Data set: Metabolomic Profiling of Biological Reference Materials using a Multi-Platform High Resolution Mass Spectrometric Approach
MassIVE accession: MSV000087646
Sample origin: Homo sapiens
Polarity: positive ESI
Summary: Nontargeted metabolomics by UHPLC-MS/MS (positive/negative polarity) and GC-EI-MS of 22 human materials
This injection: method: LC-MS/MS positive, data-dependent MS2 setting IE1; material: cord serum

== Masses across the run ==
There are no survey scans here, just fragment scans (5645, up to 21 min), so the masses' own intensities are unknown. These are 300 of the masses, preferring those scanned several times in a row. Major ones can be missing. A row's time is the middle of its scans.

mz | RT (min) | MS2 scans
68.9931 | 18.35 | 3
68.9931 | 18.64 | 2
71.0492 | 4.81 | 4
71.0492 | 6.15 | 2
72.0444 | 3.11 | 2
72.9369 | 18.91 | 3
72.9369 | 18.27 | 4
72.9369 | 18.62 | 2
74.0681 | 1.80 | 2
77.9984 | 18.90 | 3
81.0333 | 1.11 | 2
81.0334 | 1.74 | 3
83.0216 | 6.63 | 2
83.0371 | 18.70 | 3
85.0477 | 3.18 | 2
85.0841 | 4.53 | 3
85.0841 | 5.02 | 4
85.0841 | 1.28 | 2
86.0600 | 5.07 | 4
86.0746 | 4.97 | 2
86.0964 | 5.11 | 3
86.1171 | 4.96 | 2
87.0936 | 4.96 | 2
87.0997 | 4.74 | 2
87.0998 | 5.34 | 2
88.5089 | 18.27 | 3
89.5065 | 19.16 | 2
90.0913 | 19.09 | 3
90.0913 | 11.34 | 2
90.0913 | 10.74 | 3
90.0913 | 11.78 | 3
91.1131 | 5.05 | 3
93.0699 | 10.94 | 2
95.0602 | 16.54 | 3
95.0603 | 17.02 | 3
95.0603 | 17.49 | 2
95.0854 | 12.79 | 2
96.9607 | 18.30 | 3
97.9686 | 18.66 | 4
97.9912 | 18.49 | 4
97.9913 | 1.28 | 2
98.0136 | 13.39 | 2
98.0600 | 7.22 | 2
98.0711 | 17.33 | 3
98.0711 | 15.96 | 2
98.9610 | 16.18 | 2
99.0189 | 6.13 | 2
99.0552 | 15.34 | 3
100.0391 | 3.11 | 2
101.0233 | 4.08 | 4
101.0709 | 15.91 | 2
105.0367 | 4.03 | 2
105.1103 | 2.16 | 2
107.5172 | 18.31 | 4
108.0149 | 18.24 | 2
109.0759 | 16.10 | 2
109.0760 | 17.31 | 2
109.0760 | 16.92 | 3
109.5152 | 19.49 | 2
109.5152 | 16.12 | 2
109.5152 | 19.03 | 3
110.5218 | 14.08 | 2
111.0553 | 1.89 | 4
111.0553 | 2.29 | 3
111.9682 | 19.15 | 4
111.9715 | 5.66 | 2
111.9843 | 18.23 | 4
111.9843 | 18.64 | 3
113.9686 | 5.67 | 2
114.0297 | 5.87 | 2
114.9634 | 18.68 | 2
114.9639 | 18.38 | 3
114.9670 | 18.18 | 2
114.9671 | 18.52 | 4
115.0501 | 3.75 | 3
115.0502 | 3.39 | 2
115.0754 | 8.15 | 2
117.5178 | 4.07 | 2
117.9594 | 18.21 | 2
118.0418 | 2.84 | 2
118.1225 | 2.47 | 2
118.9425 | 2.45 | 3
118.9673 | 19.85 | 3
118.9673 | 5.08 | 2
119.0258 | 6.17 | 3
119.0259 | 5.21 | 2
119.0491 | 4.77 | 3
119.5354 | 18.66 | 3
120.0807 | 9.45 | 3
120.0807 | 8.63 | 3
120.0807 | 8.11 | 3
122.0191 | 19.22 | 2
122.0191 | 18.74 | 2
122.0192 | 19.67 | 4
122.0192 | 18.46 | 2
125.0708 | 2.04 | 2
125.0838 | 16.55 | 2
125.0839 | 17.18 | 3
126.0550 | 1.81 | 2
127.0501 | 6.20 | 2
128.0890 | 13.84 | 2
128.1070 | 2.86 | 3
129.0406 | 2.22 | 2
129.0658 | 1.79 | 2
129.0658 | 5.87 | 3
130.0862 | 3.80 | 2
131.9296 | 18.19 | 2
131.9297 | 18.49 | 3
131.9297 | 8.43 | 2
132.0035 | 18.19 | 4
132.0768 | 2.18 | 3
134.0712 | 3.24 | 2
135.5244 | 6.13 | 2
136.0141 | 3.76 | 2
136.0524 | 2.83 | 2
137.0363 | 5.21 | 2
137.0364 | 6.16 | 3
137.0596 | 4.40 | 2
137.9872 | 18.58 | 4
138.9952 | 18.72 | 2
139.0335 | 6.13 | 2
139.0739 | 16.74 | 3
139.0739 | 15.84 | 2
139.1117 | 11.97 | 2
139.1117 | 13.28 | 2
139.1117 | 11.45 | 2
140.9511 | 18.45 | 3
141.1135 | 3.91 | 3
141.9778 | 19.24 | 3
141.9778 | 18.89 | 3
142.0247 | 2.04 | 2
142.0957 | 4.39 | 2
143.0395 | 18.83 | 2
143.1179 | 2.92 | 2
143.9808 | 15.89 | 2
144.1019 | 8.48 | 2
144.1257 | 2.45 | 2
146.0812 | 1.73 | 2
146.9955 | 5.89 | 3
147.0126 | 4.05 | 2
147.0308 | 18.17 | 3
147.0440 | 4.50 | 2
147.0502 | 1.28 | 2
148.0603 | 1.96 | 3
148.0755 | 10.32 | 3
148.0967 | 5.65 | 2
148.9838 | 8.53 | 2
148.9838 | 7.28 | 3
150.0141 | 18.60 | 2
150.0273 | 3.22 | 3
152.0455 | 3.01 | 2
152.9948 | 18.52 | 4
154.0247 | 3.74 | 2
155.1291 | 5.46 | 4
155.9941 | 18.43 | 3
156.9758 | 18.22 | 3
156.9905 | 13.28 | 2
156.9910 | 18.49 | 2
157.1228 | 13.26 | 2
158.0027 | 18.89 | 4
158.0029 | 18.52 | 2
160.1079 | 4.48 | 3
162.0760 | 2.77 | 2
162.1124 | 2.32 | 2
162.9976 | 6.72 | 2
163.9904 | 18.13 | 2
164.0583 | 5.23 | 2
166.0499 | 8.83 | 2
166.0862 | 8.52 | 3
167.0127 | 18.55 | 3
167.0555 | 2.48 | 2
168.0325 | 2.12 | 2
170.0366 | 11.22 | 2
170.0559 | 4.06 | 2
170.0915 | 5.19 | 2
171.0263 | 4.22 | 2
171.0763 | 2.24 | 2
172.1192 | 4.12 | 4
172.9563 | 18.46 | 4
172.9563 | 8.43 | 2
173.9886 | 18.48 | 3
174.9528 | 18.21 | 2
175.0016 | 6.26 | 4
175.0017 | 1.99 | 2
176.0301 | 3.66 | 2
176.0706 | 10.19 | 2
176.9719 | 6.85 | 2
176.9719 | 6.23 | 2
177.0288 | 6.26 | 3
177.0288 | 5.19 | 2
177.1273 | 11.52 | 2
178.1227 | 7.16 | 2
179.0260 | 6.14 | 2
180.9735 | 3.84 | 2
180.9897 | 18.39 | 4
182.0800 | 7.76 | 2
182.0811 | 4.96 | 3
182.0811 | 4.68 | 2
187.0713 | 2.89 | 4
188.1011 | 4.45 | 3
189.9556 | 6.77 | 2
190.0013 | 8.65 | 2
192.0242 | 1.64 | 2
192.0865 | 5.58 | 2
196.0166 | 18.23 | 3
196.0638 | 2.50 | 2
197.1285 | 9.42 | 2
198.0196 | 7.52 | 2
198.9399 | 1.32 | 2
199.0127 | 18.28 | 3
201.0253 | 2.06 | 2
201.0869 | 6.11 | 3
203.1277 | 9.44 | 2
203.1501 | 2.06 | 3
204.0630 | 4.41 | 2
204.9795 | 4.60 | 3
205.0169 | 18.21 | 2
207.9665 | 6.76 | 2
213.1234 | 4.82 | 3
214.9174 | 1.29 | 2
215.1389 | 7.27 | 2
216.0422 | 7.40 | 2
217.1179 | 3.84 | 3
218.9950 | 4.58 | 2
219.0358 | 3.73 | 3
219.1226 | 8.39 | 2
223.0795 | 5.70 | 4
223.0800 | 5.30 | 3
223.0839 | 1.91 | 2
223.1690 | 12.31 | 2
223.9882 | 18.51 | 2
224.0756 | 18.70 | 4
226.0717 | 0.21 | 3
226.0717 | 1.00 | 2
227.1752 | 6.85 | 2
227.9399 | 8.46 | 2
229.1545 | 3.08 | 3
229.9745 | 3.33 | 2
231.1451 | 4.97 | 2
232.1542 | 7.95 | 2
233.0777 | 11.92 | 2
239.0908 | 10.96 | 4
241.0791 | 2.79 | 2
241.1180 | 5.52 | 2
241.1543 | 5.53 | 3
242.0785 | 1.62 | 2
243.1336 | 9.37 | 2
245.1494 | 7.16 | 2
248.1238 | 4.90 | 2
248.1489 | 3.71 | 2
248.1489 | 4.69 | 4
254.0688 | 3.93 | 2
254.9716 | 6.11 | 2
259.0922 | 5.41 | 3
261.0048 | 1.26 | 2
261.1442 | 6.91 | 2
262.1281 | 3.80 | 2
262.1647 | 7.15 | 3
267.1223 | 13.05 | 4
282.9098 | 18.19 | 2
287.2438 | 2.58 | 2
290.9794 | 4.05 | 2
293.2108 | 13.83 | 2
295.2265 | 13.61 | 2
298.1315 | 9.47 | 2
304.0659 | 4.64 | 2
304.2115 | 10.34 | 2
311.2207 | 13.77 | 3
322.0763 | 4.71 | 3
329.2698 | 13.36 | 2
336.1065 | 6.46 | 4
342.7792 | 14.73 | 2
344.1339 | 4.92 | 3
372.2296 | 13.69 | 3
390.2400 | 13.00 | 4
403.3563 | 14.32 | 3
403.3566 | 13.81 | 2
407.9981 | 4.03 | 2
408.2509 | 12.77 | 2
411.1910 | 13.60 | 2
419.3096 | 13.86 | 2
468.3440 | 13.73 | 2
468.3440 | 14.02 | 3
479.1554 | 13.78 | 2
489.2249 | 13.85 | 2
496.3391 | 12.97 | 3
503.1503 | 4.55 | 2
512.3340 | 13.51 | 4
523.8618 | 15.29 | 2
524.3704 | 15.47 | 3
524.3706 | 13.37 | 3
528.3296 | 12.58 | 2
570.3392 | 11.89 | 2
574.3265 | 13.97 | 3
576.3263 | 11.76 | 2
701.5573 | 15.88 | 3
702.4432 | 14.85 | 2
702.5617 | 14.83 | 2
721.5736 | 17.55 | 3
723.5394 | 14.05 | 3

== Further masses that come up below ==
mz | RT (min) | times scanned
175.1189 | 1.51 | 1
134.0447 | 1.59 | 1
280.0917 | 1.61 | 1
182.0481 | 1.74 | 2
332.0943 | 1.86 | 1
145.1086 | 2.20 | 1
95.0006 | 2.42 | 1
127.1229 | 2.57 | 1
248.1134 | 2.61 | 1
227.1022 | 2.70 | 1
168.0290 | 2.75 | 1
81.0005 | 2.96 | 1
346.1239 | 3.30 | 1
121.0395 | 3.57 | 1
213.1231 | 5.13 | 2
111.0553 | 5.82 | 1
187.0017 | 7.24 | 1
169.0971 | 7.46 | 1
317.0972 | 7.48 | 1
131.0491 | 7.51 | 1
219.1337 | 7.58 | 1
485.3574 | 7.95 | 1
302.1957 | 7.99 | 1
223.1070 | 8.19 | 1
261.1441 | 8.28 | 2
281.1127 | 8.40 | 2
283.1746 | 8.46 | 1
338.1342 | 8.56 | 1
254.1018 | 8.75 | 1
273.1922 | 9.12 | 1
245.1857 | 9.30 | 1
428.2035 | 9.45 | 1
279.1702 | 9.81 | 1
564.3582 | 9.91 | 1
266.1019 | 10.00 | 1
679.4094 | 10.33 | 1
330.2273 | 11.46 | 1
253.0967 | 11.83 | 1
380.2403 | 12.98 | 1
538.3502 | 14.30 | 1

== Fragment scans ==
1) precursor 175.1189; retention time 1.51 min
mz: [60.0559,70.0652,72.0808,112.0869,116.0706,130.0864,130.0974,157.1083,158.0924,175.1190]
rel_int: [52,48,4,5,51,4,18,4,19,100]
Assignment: [M+H]+, C6H14N4O2, NC(=N)NCCCC(N)C(=O)O, Arginine [level 2] A positional isomer or stereoisomer could give the same spectrum.
Fragment ions:
- 175.1190 C6H15N4O2+ precursor
- 158.0924 C6H12N3O2+ (NH3 lost)
- 157.1083 C6H13N4O+ (H2O lost)
- 130.0974 C5H12N3O+ (CH3NO lost)
- 116.0706 C5H10NO2+ (CH5N3 lost)
- 112.0869 C5H10N3+ (CH5NO2 lost)
- 72.0808 C4H10N+ (C2H5N3O2 lost)
- 70.0652 C4H8N+ (C2H7N3O2 lost)

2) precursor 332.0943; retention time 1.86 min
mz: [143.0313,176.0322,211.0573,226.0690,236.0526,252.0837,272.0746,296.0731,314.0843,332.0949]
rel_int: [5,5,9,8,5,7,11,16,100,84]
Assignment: Neutral formula C11H19NO9 ([M+Na]+); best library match N-acetylneuraminate, SMILES O=C(C)NC1C(O)CC(O)(C(=O)O)OC1C(O)C(O)CO.
Fragment ions:
- 332.0949 C11H19NNaO9+ precursor
- 314.0843 C11H17NNaO8+ (H2O lost)
- 272.0746 C9H15NNaO7+ (C2H4O2 lost)
- 252.0837 C10H15NNaO5+ (CH4O4 lost)
- 226.0690 C8H13NNaO5+ (C3H6O4 lost)
- 211.0573 C8H12NaO5+ (C3H7NO4 lost)
- 143.0313 C4H8NaO4+ (C7H11NO5 lost)

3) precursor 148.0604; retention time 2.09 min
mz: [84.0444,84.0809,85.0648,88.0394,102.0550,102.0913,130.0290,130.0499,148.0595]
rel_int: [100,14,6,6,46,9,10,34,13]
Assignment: Best structure, with high confidence: glutamic acid, NC(CCC(=O)O)C(=O)O (C5H9NO4, [M+H]+).
Fragment ions:
- 148.0595 C5H10NO4+ precursor
- 130.0499 C5H8NO3+ (H2O lost)
- 102.0550 C4H8NO2+ (CH2O2 lost)
- 88.0394 C3H6NO2+ (C2H4O2 lost)
- 84.0444 C4H6NO+ (CH2O2 + H2O lost)
Ranked candidates for C5H9NO4 [M+H]+:
- glutamic acid, NC(CCC(=O)O)C(=O)O 0.91
- something else 0.09

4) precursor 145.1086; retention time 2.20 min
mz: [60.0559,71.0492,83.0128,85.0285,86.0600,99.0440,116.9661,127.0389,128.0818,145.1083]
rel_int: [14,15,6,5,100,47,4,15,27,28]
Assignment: [M+H]+ of C5H12N4O, probably 4-guanidinobutanamide, NC(=O)CCCN=C(N)N.
Fragment ions:
- 145.1083 C5H13N4O+ precursor
- 128.0818 C5H10N3O+ (NH3 lost)
- 86.0600 C4H8NO+ (CH5N3 lost)
Ranked candidates for C5H12N4O [M+H]+:
- 4-guanidinobutanamide, NC(=O)CCCN=C(N)N 0.72
- 4-(hydrazinylmethylideneamino)butanamide, NN=CNCCCC(N)=O 0.05
- something else 0.23

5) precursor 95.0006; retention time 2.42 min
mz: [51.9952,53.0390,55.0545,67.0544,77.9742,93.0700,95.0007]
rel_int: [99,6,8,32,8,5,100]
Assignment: [M+H]+ of CH3ClN2O; best candidate, uncertain: chlorourea, NC(=O)NCl.
Fragment ions:
- 95.0007 CH4ClN2O+ precursor
- 77.9742 CHClNO+ (NH3 lost)
Ranked candidates for CH3ClN2O [M+H]+:
- chlorourea, NC(=O)NCl 0.65
- something else 0.35

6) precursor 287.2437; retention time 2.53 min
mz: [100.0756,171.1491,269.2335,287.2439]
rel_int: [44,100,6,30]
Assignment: [M+H]+ of C14H30N4O2, probably N1,N12-Diacetylspermine, CC(=O)NCCCNCCCCNCCCNC(C)=O.
Fragment ions:
- 287.2439 C14H31N4O2+ precursor
- 269.2335 C14H29N4O+ (H2O lost)
- 171.1491 C9H19N2O+ (C5H12N2O lost)
- 100.0756 C5H10NO+ (C9H21N3O lost)
Ranked candidates for C14H30N4O2 [M+H]+:
- N1,N12-Diacetylspermine, CC(=O)NCCCNCCCCNCCCNC(C)=O 0.72
- something else 0.28

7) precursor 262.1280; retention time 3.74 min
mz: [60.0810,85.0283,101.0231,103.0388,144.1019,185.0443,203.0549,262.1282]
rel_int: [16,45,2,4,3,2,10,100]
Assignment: Lipid CAR 4:1;O2 (C11H19NO6, [M+H]+), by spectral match.
Fragment ions:
- 262.1282 C11H20NO6+ precursor
- 203.0549 C8H11O6+ (C3H9N lost)
- 185.0443 C8H9O5+
- 144.1019 C7H14NO2+ (C4H6O4 lost)
- 103.0388 C4H7O3+ (C7H13NO3 lost)
- 101.0231 C4H5O3+ (C7H15NO3 lost)
- 85.0283 C4H5O2+ (C7H15NO4 lost)
- 60.0810 C3H10N+

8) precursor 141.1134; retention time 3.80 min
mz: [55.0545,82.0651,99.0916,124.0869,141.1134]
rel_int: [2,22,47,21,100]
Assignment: [M+H]+ of C6H12N4; best candidate, uncertain: 2-(4-cyanobutyl)guanidine, N#CCCCCN=C(N)N.
Fragment ions:
- 141.1134 C6H13N4+ precursor
- 124.0869 C6H10N3+ (NH3 lost)
- 99.0916 C5H11N2+ (CH2N2 lost)
- 82.0651 C5H8N+ (CH5N3 lost)
- 55.0545 C4H7+ (C2H6N4 lost)
Ranked candidates for C6H12N4 [M+H]+:
- 2-(4-cyanobutyl)guanidine, N#CCCCCN=C(N)N 0.67
- something else 0.33

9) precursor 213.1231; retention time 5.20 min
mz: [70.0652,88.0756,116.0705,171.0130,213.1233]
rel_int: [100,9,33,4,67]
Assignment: Tentatively Pro-Pro, O=C(O)C1CCCN1C(=O)C1CCCN1 or a related isomer (C10H16N2O3, [M+H]+). Likely class: Carboxylic acids and derivatives.
Fragment ions:
- 213.1233 C10H17N2O3+ precursor
- 116.0705 C5H10NO2+ (C5H7NO lost)
- 88.0756 C4H10NO+ (C6H7NO2 lost)
- 70.0652 C4H8N+ (C6H9NO3 lost)

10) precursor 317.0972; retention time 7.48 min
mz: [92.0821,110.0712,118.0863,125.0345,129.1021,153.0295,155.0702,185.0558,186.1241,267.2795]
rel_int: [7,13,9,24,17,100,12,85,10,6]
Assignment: [M+H]+ of C12H16N2O8; best candidate, uncertain: COC(=O)Cc1cn(C2OC(CO)C(O)C2O)c(=O)[nH]c1=O.
Fragment ions:
- 185.0558 C7H9N2O4+ (C5H8O4 lost)
- 155.0702 C8H11O3+ (C4H6N2O5 lost)
- 153.0295 C6H5N2O3+ (C6H12O5 lost)
- 129.1021 C6H13N2O+ (C6H4O7 lost)
- 125.0345 C5H5N2O2+ (C7H12O6 lost)
- 118.0863 C5H12NO2+ (C7H5NO6 lost)
Ranked candidates for C12H16N2O8 [M+H]+:
- COC(=O)Cc1cn(C2OC(CO)C(O)C2O)c(=O)[nH]c1=O 0.66
- something else 0.34

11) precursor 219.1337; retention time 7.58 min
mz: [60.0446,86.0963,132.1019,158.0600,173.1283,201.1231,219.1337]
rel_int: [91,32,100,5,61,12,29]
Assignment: Level 2: Serylleucine | C9H18N2O4 | [M+H]+ | CC(C)CC(NC(=O)C(N)CO)C(=O)O No standard was run, so an isomer is possible.
Fragment ions:
- 219.1337 C9H19N2O4+ precursor
- 201.1231 C9H17N2O3+ (H2O lost)
- 173.1283 C8H17N2O2+ (CH2O2 lost)
- 132.1019 C6H14NO2+ (C3H5NO2 lost)
- 86.0963 C5H12N+ (C4H7NO4 lost)
- 60.0446 C2H6NO+ (C7H13NO3 lost)

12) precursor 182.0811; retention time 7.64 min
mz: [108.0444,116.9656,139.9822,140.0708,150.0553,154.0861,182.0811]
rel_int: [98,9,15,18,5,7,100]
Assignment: [M+H]+ of C9H11NO3; best candidate, uncertain: N-(4-hydroxy-3-methoxyphenyl)acetamide, COc1cc(NC(C)=O)ccc1O.
Fragment ions:
- 182.0811 C9H12NO3+ precursor
- 154.0861 C8H12NO2+ (CO lost)
- 150.0553 C8H8NO2+ (CH4O lost)
- 140.0708 C7H10NO2+ (C2H2O lost)
- 108.0444 C6H6NO+ (C3H6O2 lost)
Ranked candidates for C9H11NO3 [M+H]+:
- N-(4-hydroxy-3-methoxyphenyl)acetamide, COc1cc(NC(C)=O)ccc1O 0.51
- N-(3-hydroxy-4-methoxyphenyl)acetamide, COc1ccc(NC(C)=O)cc1O 0.09
- something else 0.40

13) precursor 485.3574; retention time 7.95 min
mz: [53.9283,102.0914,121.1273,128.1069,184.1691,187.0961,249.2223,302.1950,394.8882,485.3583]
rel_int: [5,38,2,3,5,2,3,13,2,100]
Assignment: [M+H]+ of C26H48N2O6; best candidate, uncertain: CC1(C)CC(OC(=O)CCC(=O)OC2CC(C)(C)N(CCO)C(C)(C)C2)CC(C)(C)N1CCO.
Fragment ions:
- 485.3583 C26H49N2O6+ precursor
- 302.1950 C15H28NO5+ (C11H21NO lost)
- 187.0961 C9H15O4+
- 184.1691 C11H22NO+
- 128.1069 C7H14NO+
- 102.0914 C5H12NO+
Ranked candidates for C26H48N2O6 [M+H]+:
- CC1(C)CC(OC(=O)CCC(=O)OC2CC(C)(C)N(CCO)C(C)(C)C2)CC(C)(C)N1CCO 0.68
- CCON1C(C)(C)CC(OC(=O)CCC(=O)OC2CC(C)(C)N(OCC)C(C)(C)C2)CC1(C)C 0.04
- something else 0.28

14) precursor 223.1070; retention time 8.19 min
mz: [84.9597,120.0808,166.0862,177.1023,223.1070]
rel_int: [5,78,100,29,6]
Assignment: [M+H]+ of Glycyl-L-phenylalanine (C11H14N2O3); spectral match. NCC(=O)NC(Cc1ccccc1)C(=O)O.
Fragment ions:
- 223.1070 C11H15N2O3+ precursor
- 177.1023 C10H13N2O+ (CH2O2 lost)
- 166.0862 C9H12NO2+ (C2H3NO lost)
- 120.0808 C8H10N+ phenylalanine immonium

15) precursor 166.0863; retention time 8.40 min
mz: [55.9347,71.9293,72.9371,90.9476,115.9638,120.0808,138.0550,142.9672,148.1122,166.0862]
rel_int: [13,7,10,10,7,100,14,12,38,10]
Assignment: [M+H]+ of C9H11NO2, probably Phenylalanine, NC(Cc1ccccc1)C(=O)O. Likely class: Carboxylic acids and derivatives. This scan alone may not settle the call.
Fragment ions:
- 166.0862 C9H12NO2+ precursor
- 138.0550 C7H8NO2+ (C2H4 lost)
- 120.0808 C8H10N+ phenylalanine immonium
Ranked candidates for C9H11NO2 [M+H]+:
- Phenylalanine, NC(Cc1ccccc1)C(=O)O 0.83
- something else 0.17

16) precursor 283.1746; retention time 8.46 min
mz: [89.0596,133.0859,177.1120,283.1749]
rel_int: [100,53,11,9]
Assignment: Level 2: Hexaethylene glycol | C12H26O7 | [M+H]+ | OCCOCCOCCOCCOCCOCCO A positional isomer or stereoisomer could give the same spectrum.
Fragment ions:
- 283.1749 C12H27O7+ precursor
- 177.1120 C8H17O4+ (C4H10O3 lost)
- 133.0859 C6H13O3+ (C6H14O4 lost)
- 89.0596 C4H9O2+ (C8H18O5 lost)

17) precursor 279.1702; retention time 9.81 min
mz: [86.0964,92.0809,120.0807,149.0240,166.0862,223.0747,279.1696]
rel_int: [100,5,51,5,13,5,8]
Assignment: Likely H-Leu-Phe-OH, CC(C)CC(N)C(=O)NC(Cc1ccccc1)C(=O)O or a close isomer (C15H22N2O3, [M+H]+).
Fragment ions:
- 279.1696 C15H23N2O3+ precursor
- 166.0862 C9H12NO2+ (C6H11NO lost)
- 149.0240 C8H5O3+ (C7H18N2 lost)
- 120.0807 C8H10N+ (C7H13NO3 lost)
- 86.0964 C5H12N+ (C10H11NO3 lost)
Ranked candidates for C15H22N2O3 [M+H]+:
- H-Leu-Phe-OH, CC(C)CC(N)C(=O)NC(Cc1ccccc1)C(=O)O 0.41
- H-Ile-Phe, CCC(C)C(N)C(=O)NC(Cc1ccccc1)C(=O)O 0.06
- something else 0.53

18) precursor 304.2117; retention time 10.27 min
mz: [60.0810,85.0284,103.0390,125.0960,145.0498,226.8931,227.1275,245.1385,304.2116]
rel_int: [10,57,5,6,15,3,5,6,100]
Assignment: acylcarnitine; CAR 8:0;O; C15H29NO5; [M+H]+. The places of the oxygens and of any double bond are not determined.
Fragment ions:
- 304.2116 C15H30NO5+ precursor
- 245.1385 C12H21O5+ (C3H9N lost)
- 227.1275 C12H19O4+
- 145.0498 C6H9O4+ (C9H21NO lost)
- 125.0960 C8H13O+ (C7H17NO4 lost)
- 103.0390 C4H7O3+
- 85.0284 C4H5O2+
- 60.0810 C3H10N+

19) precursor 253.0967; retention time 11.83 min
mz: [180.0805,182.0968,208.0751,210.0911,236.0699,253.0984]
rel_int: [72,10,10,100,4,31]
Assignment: Level 2: Carbamazepine-10,11-epoxide | C15H12N2O2 | [M+H]+ | NC(=O)N1c2ccccc2C2OC2c2ccccc21.
Fragment ions:
- 253.0984 C15H13N2O2+ precursor
- 236.0699 C15H10NO2+ (NH3 lost)
- 210.0911 C14H12NO+ (HNCO lost)
- 208.0751 C14H10NO+ (CH3NO lost)
- 182.0968 C13H12N+ (C2HNO2 lost)
- 180.0805 C13H10N+ (C2H3NO2 lost)

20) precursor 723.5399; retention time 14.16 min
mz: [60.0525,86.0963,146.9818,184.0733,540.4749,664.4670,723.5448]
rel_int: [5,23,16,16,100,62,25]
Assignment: [M+Na]+ of SM 34:2;O2, C39H77N2O6P.
Fragment ions:
- 723.5448 C39H77N2NaO6P+ precursor
- 664.4670 C36H68NNaO6P+ (C3H9N lost)
- 540.4749 C34H63NNaO2+ (C5H14NO4P lost)
- 146.9818 C2H5NaO4P+
- 86.0963 C5H12N+

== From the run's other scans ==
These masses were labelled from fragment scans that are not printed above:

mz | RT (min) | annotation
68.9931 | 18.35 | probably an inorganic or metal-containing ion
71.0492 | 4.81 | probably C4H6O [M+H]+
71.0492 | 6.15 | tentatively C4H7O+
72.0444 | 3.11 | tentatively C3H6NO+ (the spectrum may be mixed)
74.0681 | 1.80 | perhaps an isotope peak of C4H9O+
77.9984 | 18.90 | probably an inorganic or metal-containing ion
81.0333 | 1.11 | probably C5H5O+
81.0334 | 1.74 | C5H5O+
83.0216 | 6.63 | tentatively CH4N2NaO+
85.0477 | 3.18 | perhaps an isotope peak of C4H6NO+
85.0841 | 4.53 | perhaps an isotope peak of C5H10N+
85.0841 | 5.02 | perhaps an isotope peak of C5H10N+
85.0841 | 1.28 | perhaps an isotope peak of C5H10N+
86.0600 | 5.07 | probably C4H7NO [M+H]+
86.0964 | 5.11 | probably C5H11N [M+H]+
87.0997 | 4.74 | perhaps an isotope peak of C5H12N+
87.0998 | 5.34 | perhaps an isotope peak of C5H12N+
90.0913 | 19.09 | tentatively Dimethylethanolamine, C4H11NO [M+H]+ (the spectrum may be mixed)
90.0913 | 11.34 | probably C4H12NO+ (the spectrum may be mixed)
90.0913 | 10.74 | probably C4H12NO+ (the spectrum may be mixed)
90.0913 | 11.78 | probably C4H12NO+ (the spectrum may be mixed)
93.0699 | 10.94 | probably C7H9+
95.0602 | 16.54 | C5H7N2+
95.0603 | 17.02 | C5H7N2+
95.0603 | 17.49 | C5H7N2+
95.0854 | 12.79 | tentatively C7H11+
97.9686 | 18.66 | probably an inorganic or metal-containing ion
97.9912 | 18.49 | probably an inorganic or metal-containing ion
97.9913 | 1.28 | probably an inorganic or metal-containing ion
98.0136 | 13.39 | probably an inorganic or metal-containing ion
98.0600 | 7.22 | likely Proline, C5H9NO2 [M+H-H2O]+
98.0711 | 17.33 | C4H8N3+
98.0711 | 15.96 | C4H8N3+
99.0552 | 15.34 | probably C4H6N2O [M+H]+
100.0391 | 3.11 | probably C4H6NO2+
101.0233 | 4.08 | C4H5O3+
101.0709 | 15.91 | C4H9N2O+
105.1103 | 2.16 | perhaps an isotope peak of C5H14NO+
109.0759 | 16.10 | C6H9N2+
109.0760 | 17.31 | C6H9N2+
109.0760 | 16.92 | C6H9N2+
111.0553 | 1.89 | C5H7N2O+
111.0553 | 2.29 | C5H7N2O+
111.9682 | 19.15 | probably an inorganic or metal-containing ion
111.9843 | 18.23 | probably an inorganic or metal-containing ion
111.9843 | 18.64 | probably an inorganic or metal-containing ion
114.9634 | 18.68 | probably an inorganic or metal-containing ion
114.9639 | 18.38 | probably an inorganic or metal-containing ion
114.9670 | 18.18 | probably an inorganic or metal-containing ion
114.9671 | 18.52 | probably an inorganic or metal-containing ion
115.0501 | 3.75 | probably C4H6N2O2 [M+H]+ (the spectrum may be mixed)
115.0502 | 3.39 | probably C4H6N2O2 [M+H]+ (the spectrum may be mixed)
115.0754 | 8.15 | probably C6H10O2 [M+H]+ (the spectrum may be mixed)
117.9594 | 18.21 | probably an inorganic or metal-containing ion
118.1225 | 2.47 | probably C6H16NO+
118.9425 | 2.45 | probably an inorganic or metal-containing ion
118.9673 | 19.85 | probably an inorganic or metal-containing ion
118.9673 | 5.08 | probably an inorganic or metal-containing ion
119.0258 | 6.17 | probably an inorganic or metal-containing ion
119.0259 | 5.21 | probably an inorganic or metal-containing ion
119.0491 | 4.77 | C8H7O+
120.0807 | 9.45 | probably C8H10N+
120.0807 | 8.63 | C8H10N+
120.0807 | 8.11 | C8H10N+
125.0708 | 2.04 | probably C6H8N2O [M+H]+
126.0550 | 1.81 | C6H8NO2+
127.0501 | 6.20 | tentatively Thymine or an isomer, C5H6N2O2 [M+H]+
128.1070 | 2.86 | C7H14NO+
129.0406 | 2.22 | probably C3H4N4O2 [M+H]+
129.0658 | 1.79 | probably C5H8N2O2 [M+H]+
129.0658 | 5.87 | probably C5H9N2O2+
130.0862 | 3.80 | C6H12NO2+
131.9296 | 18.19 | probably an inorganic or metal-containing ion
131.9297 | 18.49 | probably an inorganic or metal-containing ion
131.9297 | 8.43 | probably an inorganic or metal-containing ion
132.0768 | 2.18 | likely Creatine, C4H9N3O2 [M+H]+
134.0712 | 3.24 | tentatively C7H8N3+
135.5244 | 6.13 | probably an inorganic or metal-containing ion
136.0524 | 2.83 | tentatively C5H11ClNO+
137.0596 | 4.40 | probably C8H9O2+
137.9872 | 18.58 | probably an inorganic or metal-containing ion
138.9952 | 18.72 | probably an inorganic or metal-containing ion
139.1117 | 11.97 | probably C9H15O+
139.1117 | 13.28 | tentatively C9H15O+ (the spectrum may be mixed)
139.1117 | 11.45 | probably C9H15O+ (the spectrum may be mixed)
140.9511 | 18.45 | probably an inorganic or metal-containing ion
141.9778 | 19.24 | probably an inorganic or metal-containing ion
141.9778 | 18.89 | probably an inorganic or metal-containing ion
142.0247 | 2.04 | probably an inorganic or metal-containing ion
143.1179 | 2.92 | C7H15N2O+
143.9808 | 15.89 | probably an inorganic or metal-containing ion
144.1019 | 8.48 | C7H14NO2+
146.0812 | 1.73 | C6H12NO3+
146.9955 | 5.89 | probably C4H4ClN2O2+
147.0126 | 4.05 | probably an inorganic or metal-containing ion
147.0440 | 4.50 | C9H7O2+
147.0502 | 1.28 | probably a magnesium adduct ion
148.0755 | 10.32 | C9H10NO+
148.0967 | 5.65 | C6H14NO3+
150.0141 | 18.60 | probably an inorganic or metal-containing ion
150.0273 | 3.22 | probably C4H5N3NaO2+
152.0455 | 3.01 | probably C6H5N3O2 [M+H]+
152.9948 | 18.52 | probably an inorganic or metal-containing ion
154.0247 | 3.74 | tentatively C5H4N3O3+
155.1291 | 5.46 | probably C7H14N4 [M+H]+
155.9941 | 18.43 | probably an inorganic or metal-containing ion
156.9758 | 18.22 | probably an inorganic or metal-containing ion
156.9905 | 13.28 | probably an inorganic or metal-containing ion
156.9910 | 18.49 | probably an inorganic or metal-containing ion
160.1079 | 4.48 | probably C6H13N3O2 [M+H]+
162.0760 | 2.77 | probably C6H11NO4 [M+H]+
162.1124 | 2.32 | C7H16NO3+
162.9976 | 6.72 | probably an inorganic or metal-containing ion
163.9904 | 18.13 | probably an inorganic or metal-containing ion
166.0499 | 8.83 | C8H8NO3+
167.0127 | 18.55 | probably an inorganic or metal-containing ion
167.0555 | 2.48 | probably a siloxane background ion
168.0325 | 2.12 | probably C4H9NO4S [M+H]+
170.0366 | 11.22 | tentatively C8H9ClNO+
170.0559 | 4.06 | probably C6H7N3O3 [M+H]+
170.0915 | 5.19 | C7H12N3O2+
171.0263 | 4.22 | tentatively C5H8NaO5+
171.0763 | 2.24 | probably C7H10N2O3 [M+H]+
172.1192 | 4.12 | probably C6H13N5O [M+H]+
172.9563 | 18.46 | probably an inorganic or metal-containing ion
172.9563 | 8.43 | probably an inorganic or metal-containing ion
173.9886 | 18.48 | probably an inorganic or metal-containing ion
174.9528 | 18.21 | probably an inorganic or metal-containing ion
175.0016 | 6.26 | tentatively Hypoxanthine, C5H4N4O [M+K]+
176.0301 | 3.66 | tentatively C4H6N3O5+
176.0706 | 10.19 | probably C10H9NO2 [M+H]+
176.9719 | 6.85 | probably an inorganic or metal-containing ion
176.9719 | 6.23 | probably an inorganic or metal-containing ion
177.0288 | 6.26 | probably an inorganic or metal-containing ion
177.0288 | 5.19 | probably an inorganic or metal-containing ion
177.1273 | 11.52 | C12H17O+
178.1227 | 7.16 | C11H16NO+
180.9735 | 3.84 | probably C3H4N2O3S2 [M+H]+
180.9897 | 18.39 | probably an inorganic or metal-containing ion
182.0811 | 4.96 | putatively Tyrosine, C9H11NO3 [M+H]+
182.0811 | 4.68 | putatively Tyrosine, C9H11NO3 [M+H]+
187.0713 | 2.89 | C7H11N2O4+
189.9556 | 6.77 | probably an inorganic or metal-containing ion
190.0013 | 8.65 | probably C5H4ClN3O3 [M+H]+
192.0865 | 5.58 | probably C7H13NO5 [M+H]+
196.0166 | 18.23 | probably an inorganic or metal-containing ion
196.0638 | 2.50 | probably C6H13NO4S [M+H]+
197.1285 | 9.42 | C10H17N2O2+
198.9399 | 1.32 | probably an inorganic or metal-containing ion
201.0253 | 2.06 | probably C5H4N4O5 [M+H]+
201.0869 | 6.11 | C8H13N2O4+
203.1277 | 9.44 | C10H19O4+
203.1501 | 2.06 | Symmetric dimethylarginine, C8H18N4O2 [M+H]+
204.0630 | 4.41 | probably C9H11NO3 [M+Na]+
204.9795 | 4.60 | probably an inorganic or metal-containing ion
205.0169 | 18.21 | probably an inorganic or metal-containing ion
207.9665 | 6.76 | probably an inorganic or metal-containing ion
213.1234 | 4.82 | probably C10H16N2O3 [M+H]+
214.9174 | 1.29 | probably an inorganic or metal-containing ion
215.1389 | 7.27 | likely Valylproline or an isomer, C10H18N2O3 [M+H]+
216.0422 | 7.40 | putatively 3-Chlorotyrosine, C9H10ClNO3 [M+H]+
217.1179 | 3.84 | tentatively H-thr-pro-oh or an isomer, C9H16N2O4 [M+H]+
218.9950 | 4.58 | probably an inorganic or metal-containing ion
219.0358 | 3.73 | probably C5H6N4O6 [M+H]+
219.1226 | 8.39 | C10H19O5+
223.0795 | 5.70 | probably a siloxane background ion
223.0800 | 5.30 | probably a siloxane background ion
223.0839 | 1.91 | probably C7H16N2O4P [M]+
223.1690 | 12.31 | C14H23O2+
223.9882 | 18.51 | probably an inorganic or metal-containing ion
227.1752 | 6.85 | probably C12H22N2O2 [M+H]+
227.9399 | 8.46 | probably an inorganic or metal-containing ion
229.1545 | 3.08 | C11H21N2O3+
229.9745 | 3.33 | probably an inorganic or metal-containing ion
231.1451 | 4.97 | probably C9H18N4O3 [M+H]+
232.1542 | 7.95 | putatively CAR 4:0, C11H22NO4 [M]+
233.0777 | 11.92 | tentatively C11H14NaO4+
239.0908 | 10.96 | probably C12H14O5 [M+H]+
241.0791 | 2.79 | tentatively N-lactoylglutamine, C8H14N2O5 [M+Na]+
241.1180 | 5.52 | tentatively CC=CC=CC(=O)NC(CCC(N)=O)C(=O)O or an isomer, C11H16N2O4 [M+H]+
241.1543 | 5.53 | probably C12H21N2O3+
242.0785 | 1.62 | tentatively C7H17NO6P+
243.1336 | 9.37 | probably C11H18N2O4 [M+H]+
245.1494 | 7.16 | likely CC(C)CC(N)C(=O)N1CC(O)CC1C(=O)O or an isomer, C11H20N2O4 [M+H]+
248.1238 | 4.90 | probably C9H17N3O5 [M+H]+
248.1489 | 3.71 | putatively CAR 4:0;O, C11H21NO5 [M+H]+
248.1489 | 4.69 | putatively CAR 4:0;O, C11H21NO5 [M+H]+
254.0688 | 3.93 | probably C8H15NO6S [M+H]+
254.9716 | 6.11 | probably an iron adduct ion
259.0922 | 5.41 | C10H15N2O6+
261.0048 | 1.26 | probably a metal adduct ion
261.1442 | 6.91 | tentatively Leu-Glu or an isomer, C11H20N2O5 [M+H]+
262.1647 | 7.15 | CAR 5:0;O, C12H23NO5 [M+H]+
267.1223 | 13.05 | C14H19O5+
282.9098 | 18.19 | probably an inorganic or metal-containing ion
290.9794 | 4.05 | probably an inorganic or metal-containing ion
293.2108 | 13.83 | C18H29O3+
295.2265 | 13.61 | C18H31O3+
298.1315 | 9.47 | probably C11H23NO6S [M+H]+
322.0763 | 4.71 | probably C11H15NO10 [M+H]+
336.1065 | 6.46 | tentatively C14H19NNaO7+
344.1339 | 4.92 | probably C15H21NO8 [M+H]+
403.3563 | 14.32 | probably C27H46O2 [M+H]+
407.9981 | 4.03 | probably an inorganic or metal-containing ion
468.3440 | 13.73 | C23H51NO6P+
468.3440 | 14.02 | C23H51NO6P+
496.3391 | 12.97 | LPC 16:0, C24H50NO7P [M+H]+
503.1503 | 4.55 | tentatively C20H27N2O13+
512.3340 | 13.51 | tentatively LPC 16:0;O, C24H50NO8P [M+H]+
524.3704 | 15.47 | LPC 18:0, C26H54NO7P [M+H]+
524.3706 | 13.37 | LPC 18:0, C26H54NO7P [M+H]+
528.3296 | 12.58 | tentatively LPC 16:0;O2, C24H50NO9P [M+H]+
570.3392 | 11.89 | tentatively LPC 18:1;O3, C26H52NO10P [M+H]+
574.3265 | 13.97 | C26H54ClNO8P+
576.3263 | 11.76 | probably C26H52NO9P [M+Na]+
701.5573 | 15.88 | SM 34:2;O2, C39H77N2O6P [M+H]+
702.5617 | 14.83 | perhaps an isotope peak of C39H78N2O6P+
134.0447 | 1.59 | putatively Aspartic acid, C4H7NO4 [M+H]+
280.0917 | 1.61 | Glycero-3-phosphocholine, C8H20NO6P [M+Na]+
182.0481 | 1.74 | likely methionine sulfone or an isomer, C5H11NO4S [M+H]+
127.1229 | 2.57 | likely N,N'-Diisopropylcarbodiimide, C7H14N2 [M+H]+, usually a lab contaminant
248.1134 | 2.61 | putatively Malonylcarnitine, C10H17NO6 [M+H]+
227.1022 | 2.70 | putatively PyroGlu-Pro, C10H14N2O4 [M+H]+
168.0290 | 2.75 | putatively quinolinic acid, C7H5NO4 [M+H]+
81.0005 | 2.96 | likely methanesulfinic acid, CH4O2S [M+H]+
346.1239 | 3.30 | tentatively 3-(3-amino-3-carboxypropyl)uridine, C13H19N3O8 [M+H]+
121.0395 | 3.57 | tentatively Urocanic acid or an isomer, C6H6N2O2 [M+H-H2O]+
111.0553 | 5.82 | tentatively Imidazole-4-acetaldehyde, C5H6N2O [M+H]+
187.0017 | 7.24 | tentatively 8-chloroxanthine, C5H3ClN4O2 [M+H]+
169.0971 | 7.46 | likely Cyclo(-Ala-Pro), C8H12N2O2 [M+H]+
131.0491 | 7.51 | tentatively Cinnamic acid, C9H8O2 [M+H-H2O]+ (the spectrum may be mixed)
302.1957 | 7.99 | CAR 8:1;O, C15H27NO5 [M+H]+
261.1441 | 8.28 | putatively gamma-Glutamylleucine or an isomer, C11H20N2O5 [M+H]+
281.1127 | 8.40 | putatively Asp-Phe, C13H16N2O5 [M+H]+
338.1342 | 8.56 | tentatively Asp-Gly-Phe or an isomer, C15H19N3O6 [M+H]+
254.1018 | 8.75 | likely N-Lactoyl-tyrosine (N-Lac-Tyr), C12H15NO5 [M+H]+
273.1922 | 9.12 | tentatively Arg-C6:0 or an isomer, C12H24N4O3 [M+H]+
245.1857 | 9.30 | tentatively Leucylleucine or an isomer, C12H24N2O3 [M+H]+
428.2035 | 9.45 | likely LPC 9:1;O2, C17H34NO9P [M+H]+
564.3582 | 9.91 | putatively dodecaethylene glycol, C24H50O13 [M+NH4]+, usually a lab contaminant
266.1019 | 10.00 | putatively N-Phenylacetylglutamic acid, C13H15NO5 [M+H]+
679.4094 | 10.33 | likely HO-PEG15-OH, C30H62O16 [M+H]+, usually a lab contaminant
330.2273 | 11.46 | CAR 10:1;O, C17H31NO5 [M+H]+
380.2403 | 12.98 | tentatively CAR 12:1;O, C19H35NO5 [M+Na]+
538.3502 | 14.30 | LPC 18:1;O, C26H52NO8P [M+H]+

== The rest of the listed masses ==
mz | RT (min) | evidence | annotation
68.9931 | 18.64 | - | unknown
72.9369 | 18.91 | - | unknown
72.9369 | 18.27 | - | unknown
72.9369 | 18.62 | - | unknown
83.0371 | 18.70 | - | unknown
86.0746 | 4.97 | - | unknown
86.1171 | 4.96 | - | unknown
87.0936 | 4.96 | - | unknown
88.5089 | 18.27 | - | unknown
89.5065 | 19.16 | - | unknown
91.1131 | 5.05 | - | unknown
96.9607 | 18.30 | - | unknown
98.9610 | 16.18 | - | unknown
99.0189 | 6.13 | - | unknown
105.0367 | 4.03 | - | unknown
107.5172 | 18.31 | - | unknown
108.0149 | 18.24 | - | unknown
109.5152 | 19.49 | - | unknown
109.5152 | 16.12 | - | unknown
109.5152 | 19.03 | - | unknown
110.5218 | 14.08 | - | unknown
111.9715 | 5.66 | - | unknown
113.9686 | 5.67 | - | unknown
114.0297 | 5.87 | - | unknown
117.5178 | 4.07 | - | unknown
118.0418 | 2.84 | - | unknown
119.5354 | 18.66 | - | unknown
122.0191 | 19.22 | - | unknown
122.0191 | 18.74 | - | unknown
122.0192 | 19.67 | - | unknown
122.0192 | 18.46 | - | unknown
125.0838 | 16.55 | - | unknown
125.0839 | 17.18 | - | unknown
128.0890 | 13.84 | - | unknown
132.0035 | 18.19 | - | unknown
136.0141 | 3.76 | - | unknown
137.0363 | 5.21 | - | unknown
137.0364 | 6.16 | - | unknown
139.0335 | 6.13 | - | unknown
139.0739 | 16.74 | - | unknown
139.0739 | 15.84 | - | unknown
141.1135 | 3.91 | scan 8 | tentatively 2-(4-cyanobutyl)guanidine, C6H12N4 [M+H]+
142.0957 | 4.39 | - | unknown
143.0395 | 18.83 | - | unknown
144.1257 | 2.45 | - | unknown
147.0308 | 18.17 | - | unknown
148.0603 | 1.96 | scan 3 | glutamic acid, C5H9NO4 [M+H]+
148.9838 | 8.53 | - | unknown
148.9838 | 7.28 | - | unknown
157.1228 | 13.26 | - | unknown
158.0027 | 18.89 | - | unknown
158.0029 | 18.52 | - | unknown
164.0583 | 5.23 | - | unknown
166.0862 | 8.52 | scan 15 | likely Phenylalanine, C9H11NO2 [M+H]+
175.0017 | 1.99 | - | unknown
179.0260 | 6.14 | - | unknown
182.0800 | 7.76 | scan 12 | tentatively N-(4-hydroxy-3-methoxyphenyl)acetamide, C9H11NO3 [M+H]+
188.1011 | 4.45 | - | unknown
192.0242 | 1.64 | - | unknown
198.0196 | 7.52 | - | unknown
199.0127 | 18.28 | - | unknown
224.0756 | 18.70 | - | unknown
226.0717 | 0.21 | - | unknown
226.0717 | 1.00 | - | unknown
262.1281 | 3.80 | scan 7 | putatively CAR 4:1;O2, C11H19NO6 [M+H]+
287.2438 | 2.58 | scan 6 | likely N1,N12-Diacetylspermine, C14H30N4O2 [M+H]+
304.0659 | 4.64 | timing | probably [M+H-H2O]+ of the molecule that gives 322.0763 (C11H15NO10)
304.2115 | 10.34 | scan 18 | CAR 8:0;O, C15H29NO5 [M+H]+
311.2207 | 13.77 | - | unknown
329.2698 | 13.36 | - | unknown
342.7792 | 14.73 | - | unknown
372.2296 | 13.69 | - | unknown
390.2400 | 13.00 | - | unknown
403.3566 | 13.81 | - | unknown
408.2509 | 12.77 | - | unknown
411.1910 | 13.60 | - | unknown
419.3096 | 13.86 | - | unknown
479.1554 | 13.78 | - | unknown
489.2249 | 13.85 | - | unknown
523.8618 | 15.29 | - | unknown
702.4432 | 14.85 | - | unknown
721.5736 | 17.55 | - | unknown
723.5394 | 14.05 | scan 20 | SM 34:2;O2, C39H77N2O6P [M+Na]+
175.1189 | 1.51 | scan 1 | putatively Arginine, C6H14N4O2 [M+H]+
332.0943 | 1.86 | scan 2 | putatively N-acetylneuraminate, C11H19NO9 [M+Na]+
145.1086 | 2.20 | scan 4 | likely 4-guanidinobutanamide, C5H12N4O [M+H]+
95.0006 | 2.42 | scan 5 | tentatively chlorourea, CH3ClN2O [M+H]+
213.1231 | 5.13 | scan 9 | tentatively Pro-Pro or an isomer, C10H16N2O3 [M+H]+
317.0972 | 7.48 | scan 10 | tentatively COC(=O)Cc1cn(C2OC(CO)C(O)C2O)c(=O)[nH]c1=O, C12H16N2O8 [M+H]+
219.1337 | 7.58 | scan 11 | putatively Serylleucine or an isomer, C9H18N2O4 [M+H]+
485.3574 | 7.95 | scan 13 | tentatively CC1(C)CC(OC(=O)CCC(=O)OC2CC(C)(C)N(CCO)C(C)(C)C2)CC(C)(C)N1CCO, C26H48N2O6 [M+H]+, usually a lab contaminant
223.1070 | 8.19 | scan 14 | putatively Glycyl-L-phenylalanine, C11H14N2O3 [M+H]+
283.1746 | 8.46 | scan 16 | putatively Hexaethylene glycol, C12H26O7 [M+H]+, usually a lab contaminant
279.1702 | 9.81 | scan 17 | likely H-Leu-Phe-OH or an isomer, C15H22N2O3 [M+H]+
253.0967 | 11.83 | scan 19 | putatively Carbamazepine-10,11-epoxide, C15H12N2O2 [M+H]+

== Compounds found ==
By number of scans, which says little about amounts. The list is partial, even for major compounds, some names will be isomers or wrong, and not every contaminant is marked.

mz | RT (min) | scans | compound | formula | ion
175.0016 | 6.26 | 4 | tentatively Hypoxanthine | C5H4N4O | [M+K]+
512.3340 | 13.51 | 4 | tentatively LPC 16:0;O | C24H50NO8P | [M+H]+
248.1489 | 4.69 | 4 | putatively CAR 4:0;O | C11H21NO5 | [M+H]+
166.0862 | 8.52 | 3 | likely Phenylalanine | C9H11NO2 | [M+H]+
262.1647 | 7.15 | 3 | CAR 5:0;O | C12H23NO5 | [M+H]+
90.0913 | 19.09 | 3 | tentatively Dimethylethanolamine (the spectrum may be mixed) | C4H11NO | [M+H]+
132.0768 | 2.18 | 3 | likely Creatine | C4H9N3O2 | [M+H]+
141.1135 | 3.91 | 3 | tentatively 2-(4-cyanobutyl)guanidine | C6H12N4 | [M+H]+
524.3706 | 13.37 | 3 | LPC 18:0 | C26H54NO7P | [M+H]+
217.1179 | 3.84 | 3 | tentatively H-thr-pro-oh or an isomer | C9H16N2O4 | [M+H]+
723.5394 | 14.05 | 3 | SM 34:2;O2 | C39H77N2O6P | [M+Na]+
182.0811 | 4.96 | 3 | putatively Tyrosine | C9H11NO3 | [M+H]+
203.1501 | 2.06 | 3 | Symmetric dimethylarginine | C8H18N4O2 | [M+H]+
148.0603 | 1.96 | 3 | glutamic acid | C5H9NO4 | [M+H]+
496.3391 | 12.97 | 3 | LPC 16:0 | C24H50NO7P | [M+H]+
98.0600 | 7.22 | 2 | likely Proline | C5H9NO2 | [M+H-H2O]+
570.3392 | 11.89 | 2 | tentatively LPC 18:1;O3 | C26H52NO10P | [M+H]+
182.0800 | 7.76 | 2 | tentatively N-(4-hydroxy-3-methoxyphenyl)acetamide | C9H11NO3 | [M+H]+
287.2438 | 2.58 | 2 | likely N1,N12-Diacetylspermine | C14H30N4O2 | [M+H]+
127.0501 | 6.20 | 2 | tentatively Thymine or an isomer | C5H6N2O2 | [M+H]+
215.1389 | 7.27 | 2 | likely Valylproline or an isomer | C10H18N2O3 | [M+H]+
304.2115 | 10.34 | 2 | CAR 8:0;O | C15H29NO5 | [M+H]+
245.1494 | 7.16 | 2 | likely CC(C)CC(N)C(=O)N1CC(O)CC1C(=O)O or an isomer | C11H20N2O4 | [M+H]+
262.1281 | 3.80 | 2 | putatively CAR 4:1;O2 | C11H19NO6 | [M+H]+
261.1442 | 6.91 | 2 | tentatively Leu-Glu or an isomer | C11H20N2O5 | [M+H]+
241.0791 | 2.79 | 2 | tentatively N-lactoylglutamine | C8H14N2O5 | [M+Na]+
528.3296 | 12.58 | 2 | tentatively LPC 16:0;O2 | C24H50NO9P | [M+H]+
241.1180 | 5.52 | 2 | tentatively CC=CC=CC(=O)NC(CCC(N)=O)C(=O)O or an isomer | C11H16N2O4 | [M+H]+
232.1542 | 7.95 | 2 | putatively CAR 4:0 | C11H22NO4 | [M]+
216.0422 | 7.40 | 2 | putatively 3-Chlorotyrosine | C9H10ClNO3 | [M+H]+
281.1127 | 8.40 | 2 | putatively Asp-Phe | C13H16N2O5 | [M+H]+
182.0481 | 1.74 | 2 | likely methionine sulfone or an isomer | C5H11NO4S | [M+H]+
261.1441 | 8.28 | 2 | putatively gamma-Glutamylleucine or an isomer | C11H20N2O5 | [M+H]+
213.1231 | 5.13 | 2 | tentatively Pro-Pro or an isomer | C10H16N2O3 | [M+H]+
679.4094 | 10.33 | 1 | likely HO-PEG15-OH, usually a lab contaminant | C30H62O16 | [M+H]+
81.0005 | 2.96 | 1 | likely methanesulfinic acid | CH4O2S | [M+H]+
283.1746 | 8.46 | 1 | putatively Hexaethylene glycol, usually a lab contaminant | C12H26O7 | [M+H]+
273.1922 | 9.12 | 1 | tentatively Arg-C6:0 or an isomer | C12H24N4O3 | [M+H]+
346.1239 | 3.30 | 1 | tentatively 3-(3-amino-3-carboxypropyl)uridine | C13H19N3O8 | [M+H]+
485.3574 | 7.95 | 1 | tentatively CC1(C)CC(OC(=O)CCC(=O)OC2CC(C)(C)N(CCO)C(C)(C)C2)CC(C)(C)N1CCO, usually a lab contaminant | C26H48N2O6 | [M+H]+
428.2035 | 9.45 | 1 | likely LPC 9:1;O2 | C17H34NO9P | [M+H]+
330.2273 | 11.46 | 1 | CAR 10:1;O | C17H31NO5 | [M+H]+
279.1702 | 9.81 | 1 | likely H-Leu-Phe-OH or an isomer | C15H22N2O3 | [M+H]+
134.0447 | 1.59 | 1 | putatively Aspartic acid | C4H7NO4 | [M+H]+
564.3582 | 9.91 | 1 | putatively dodecaethylene glycol, usually a lab contaminant | C24H50O13 | [M+NH4]+
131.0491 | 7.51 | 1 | tentatively Cinnamic acid (the spectrum may be mixed) | C9H8O2 | [M+H-H2O]+
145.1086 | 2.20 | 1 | likely 4-guanidinobutanamide | C5H12N4O | [M+H]+
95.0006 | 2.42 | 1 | tentatively chlorourea | CH3ClN2O | [M+H]+
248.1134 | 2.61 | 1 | putatively Malonylcarnitine | C10H17NO6 | [M+H]+
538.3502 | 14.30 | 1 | LPC 18:1;O | C26H52NO8P | [M+H]+
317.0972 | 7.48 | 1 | tentatively COC(=O)Cc1cn(C2OC(CO)C(O)C2O)c(=O)[nH]c1=O | C12H16N2O8 | [M+H]+
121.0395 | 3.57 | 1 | tentatively Urocanic acid or an isomer | C6H6N2O2 | [M+H-H2O]+
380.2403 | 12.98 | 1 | tentatively CAR 12:1;O | C19H35NO5 | [M+Na]+
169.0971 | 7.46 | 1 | likely Cyclo(-Ala-Pro) | C8H12N2O2 | [M+H]+
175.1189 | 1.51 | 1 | putatively Arginine | C6H14N4O2 | [M+H]+
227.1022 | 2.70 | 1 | putatively PyroGlu-Pro | C10H14N2O4 | [M+H]+
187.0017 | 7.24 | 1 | tentatively 8-chloroxanthine | C5H3ClN4O2 | [M+H]+
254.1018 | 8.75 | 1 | likely N-Lactoyl-tyrosine (N-Lac-Tyr) | C12H15NO5 | [M+H]+
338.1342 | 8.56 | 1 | tentatively Asp-Gly-Phe or an isomer | C15H19N3O6 | [M+H]+
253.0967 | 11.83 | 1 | putatively Carbamazepine-10,11-epoxide | C15H12N2O2 | [M+H]+
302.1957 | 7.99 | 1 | CAR 8:1;O | C15H27NO5 | [M+H]+
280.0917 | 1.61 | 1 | Glycero-3-phosphocholine | C8H20NO6P | [M+Na]+
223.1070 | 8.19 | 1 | putatively Glycyl-L-phenylalanine | C11H14N2O3 | [M+H]+
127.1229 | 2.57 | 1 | likely N,N'-Diisopropylcarbodiimide, usually a lab contaminant | C7H14N2 | [M+H]+
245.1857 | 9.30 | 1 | tentatively Leucylleucine or an isomer | C12H24N2O3 | [M+H]+
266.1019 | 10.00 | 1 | putatively N-Phenylacetylglutamic acid | C13H15NO5 | [M+H]+
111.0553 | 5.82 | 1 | tentatively Imidazole-4-acetaldehyde | C5H6N2O | [M+H]+
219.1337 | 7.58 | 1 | putatively Serylleucine or an isomer | C9H18N2O4 | [M+H]+
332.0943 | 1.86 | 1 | putatively N-acetylneuraminate | C11H19NO9 | [M+Na]+
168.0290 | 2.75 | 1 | putatively quinolinic acid | C7H5NO4 | [M+H]+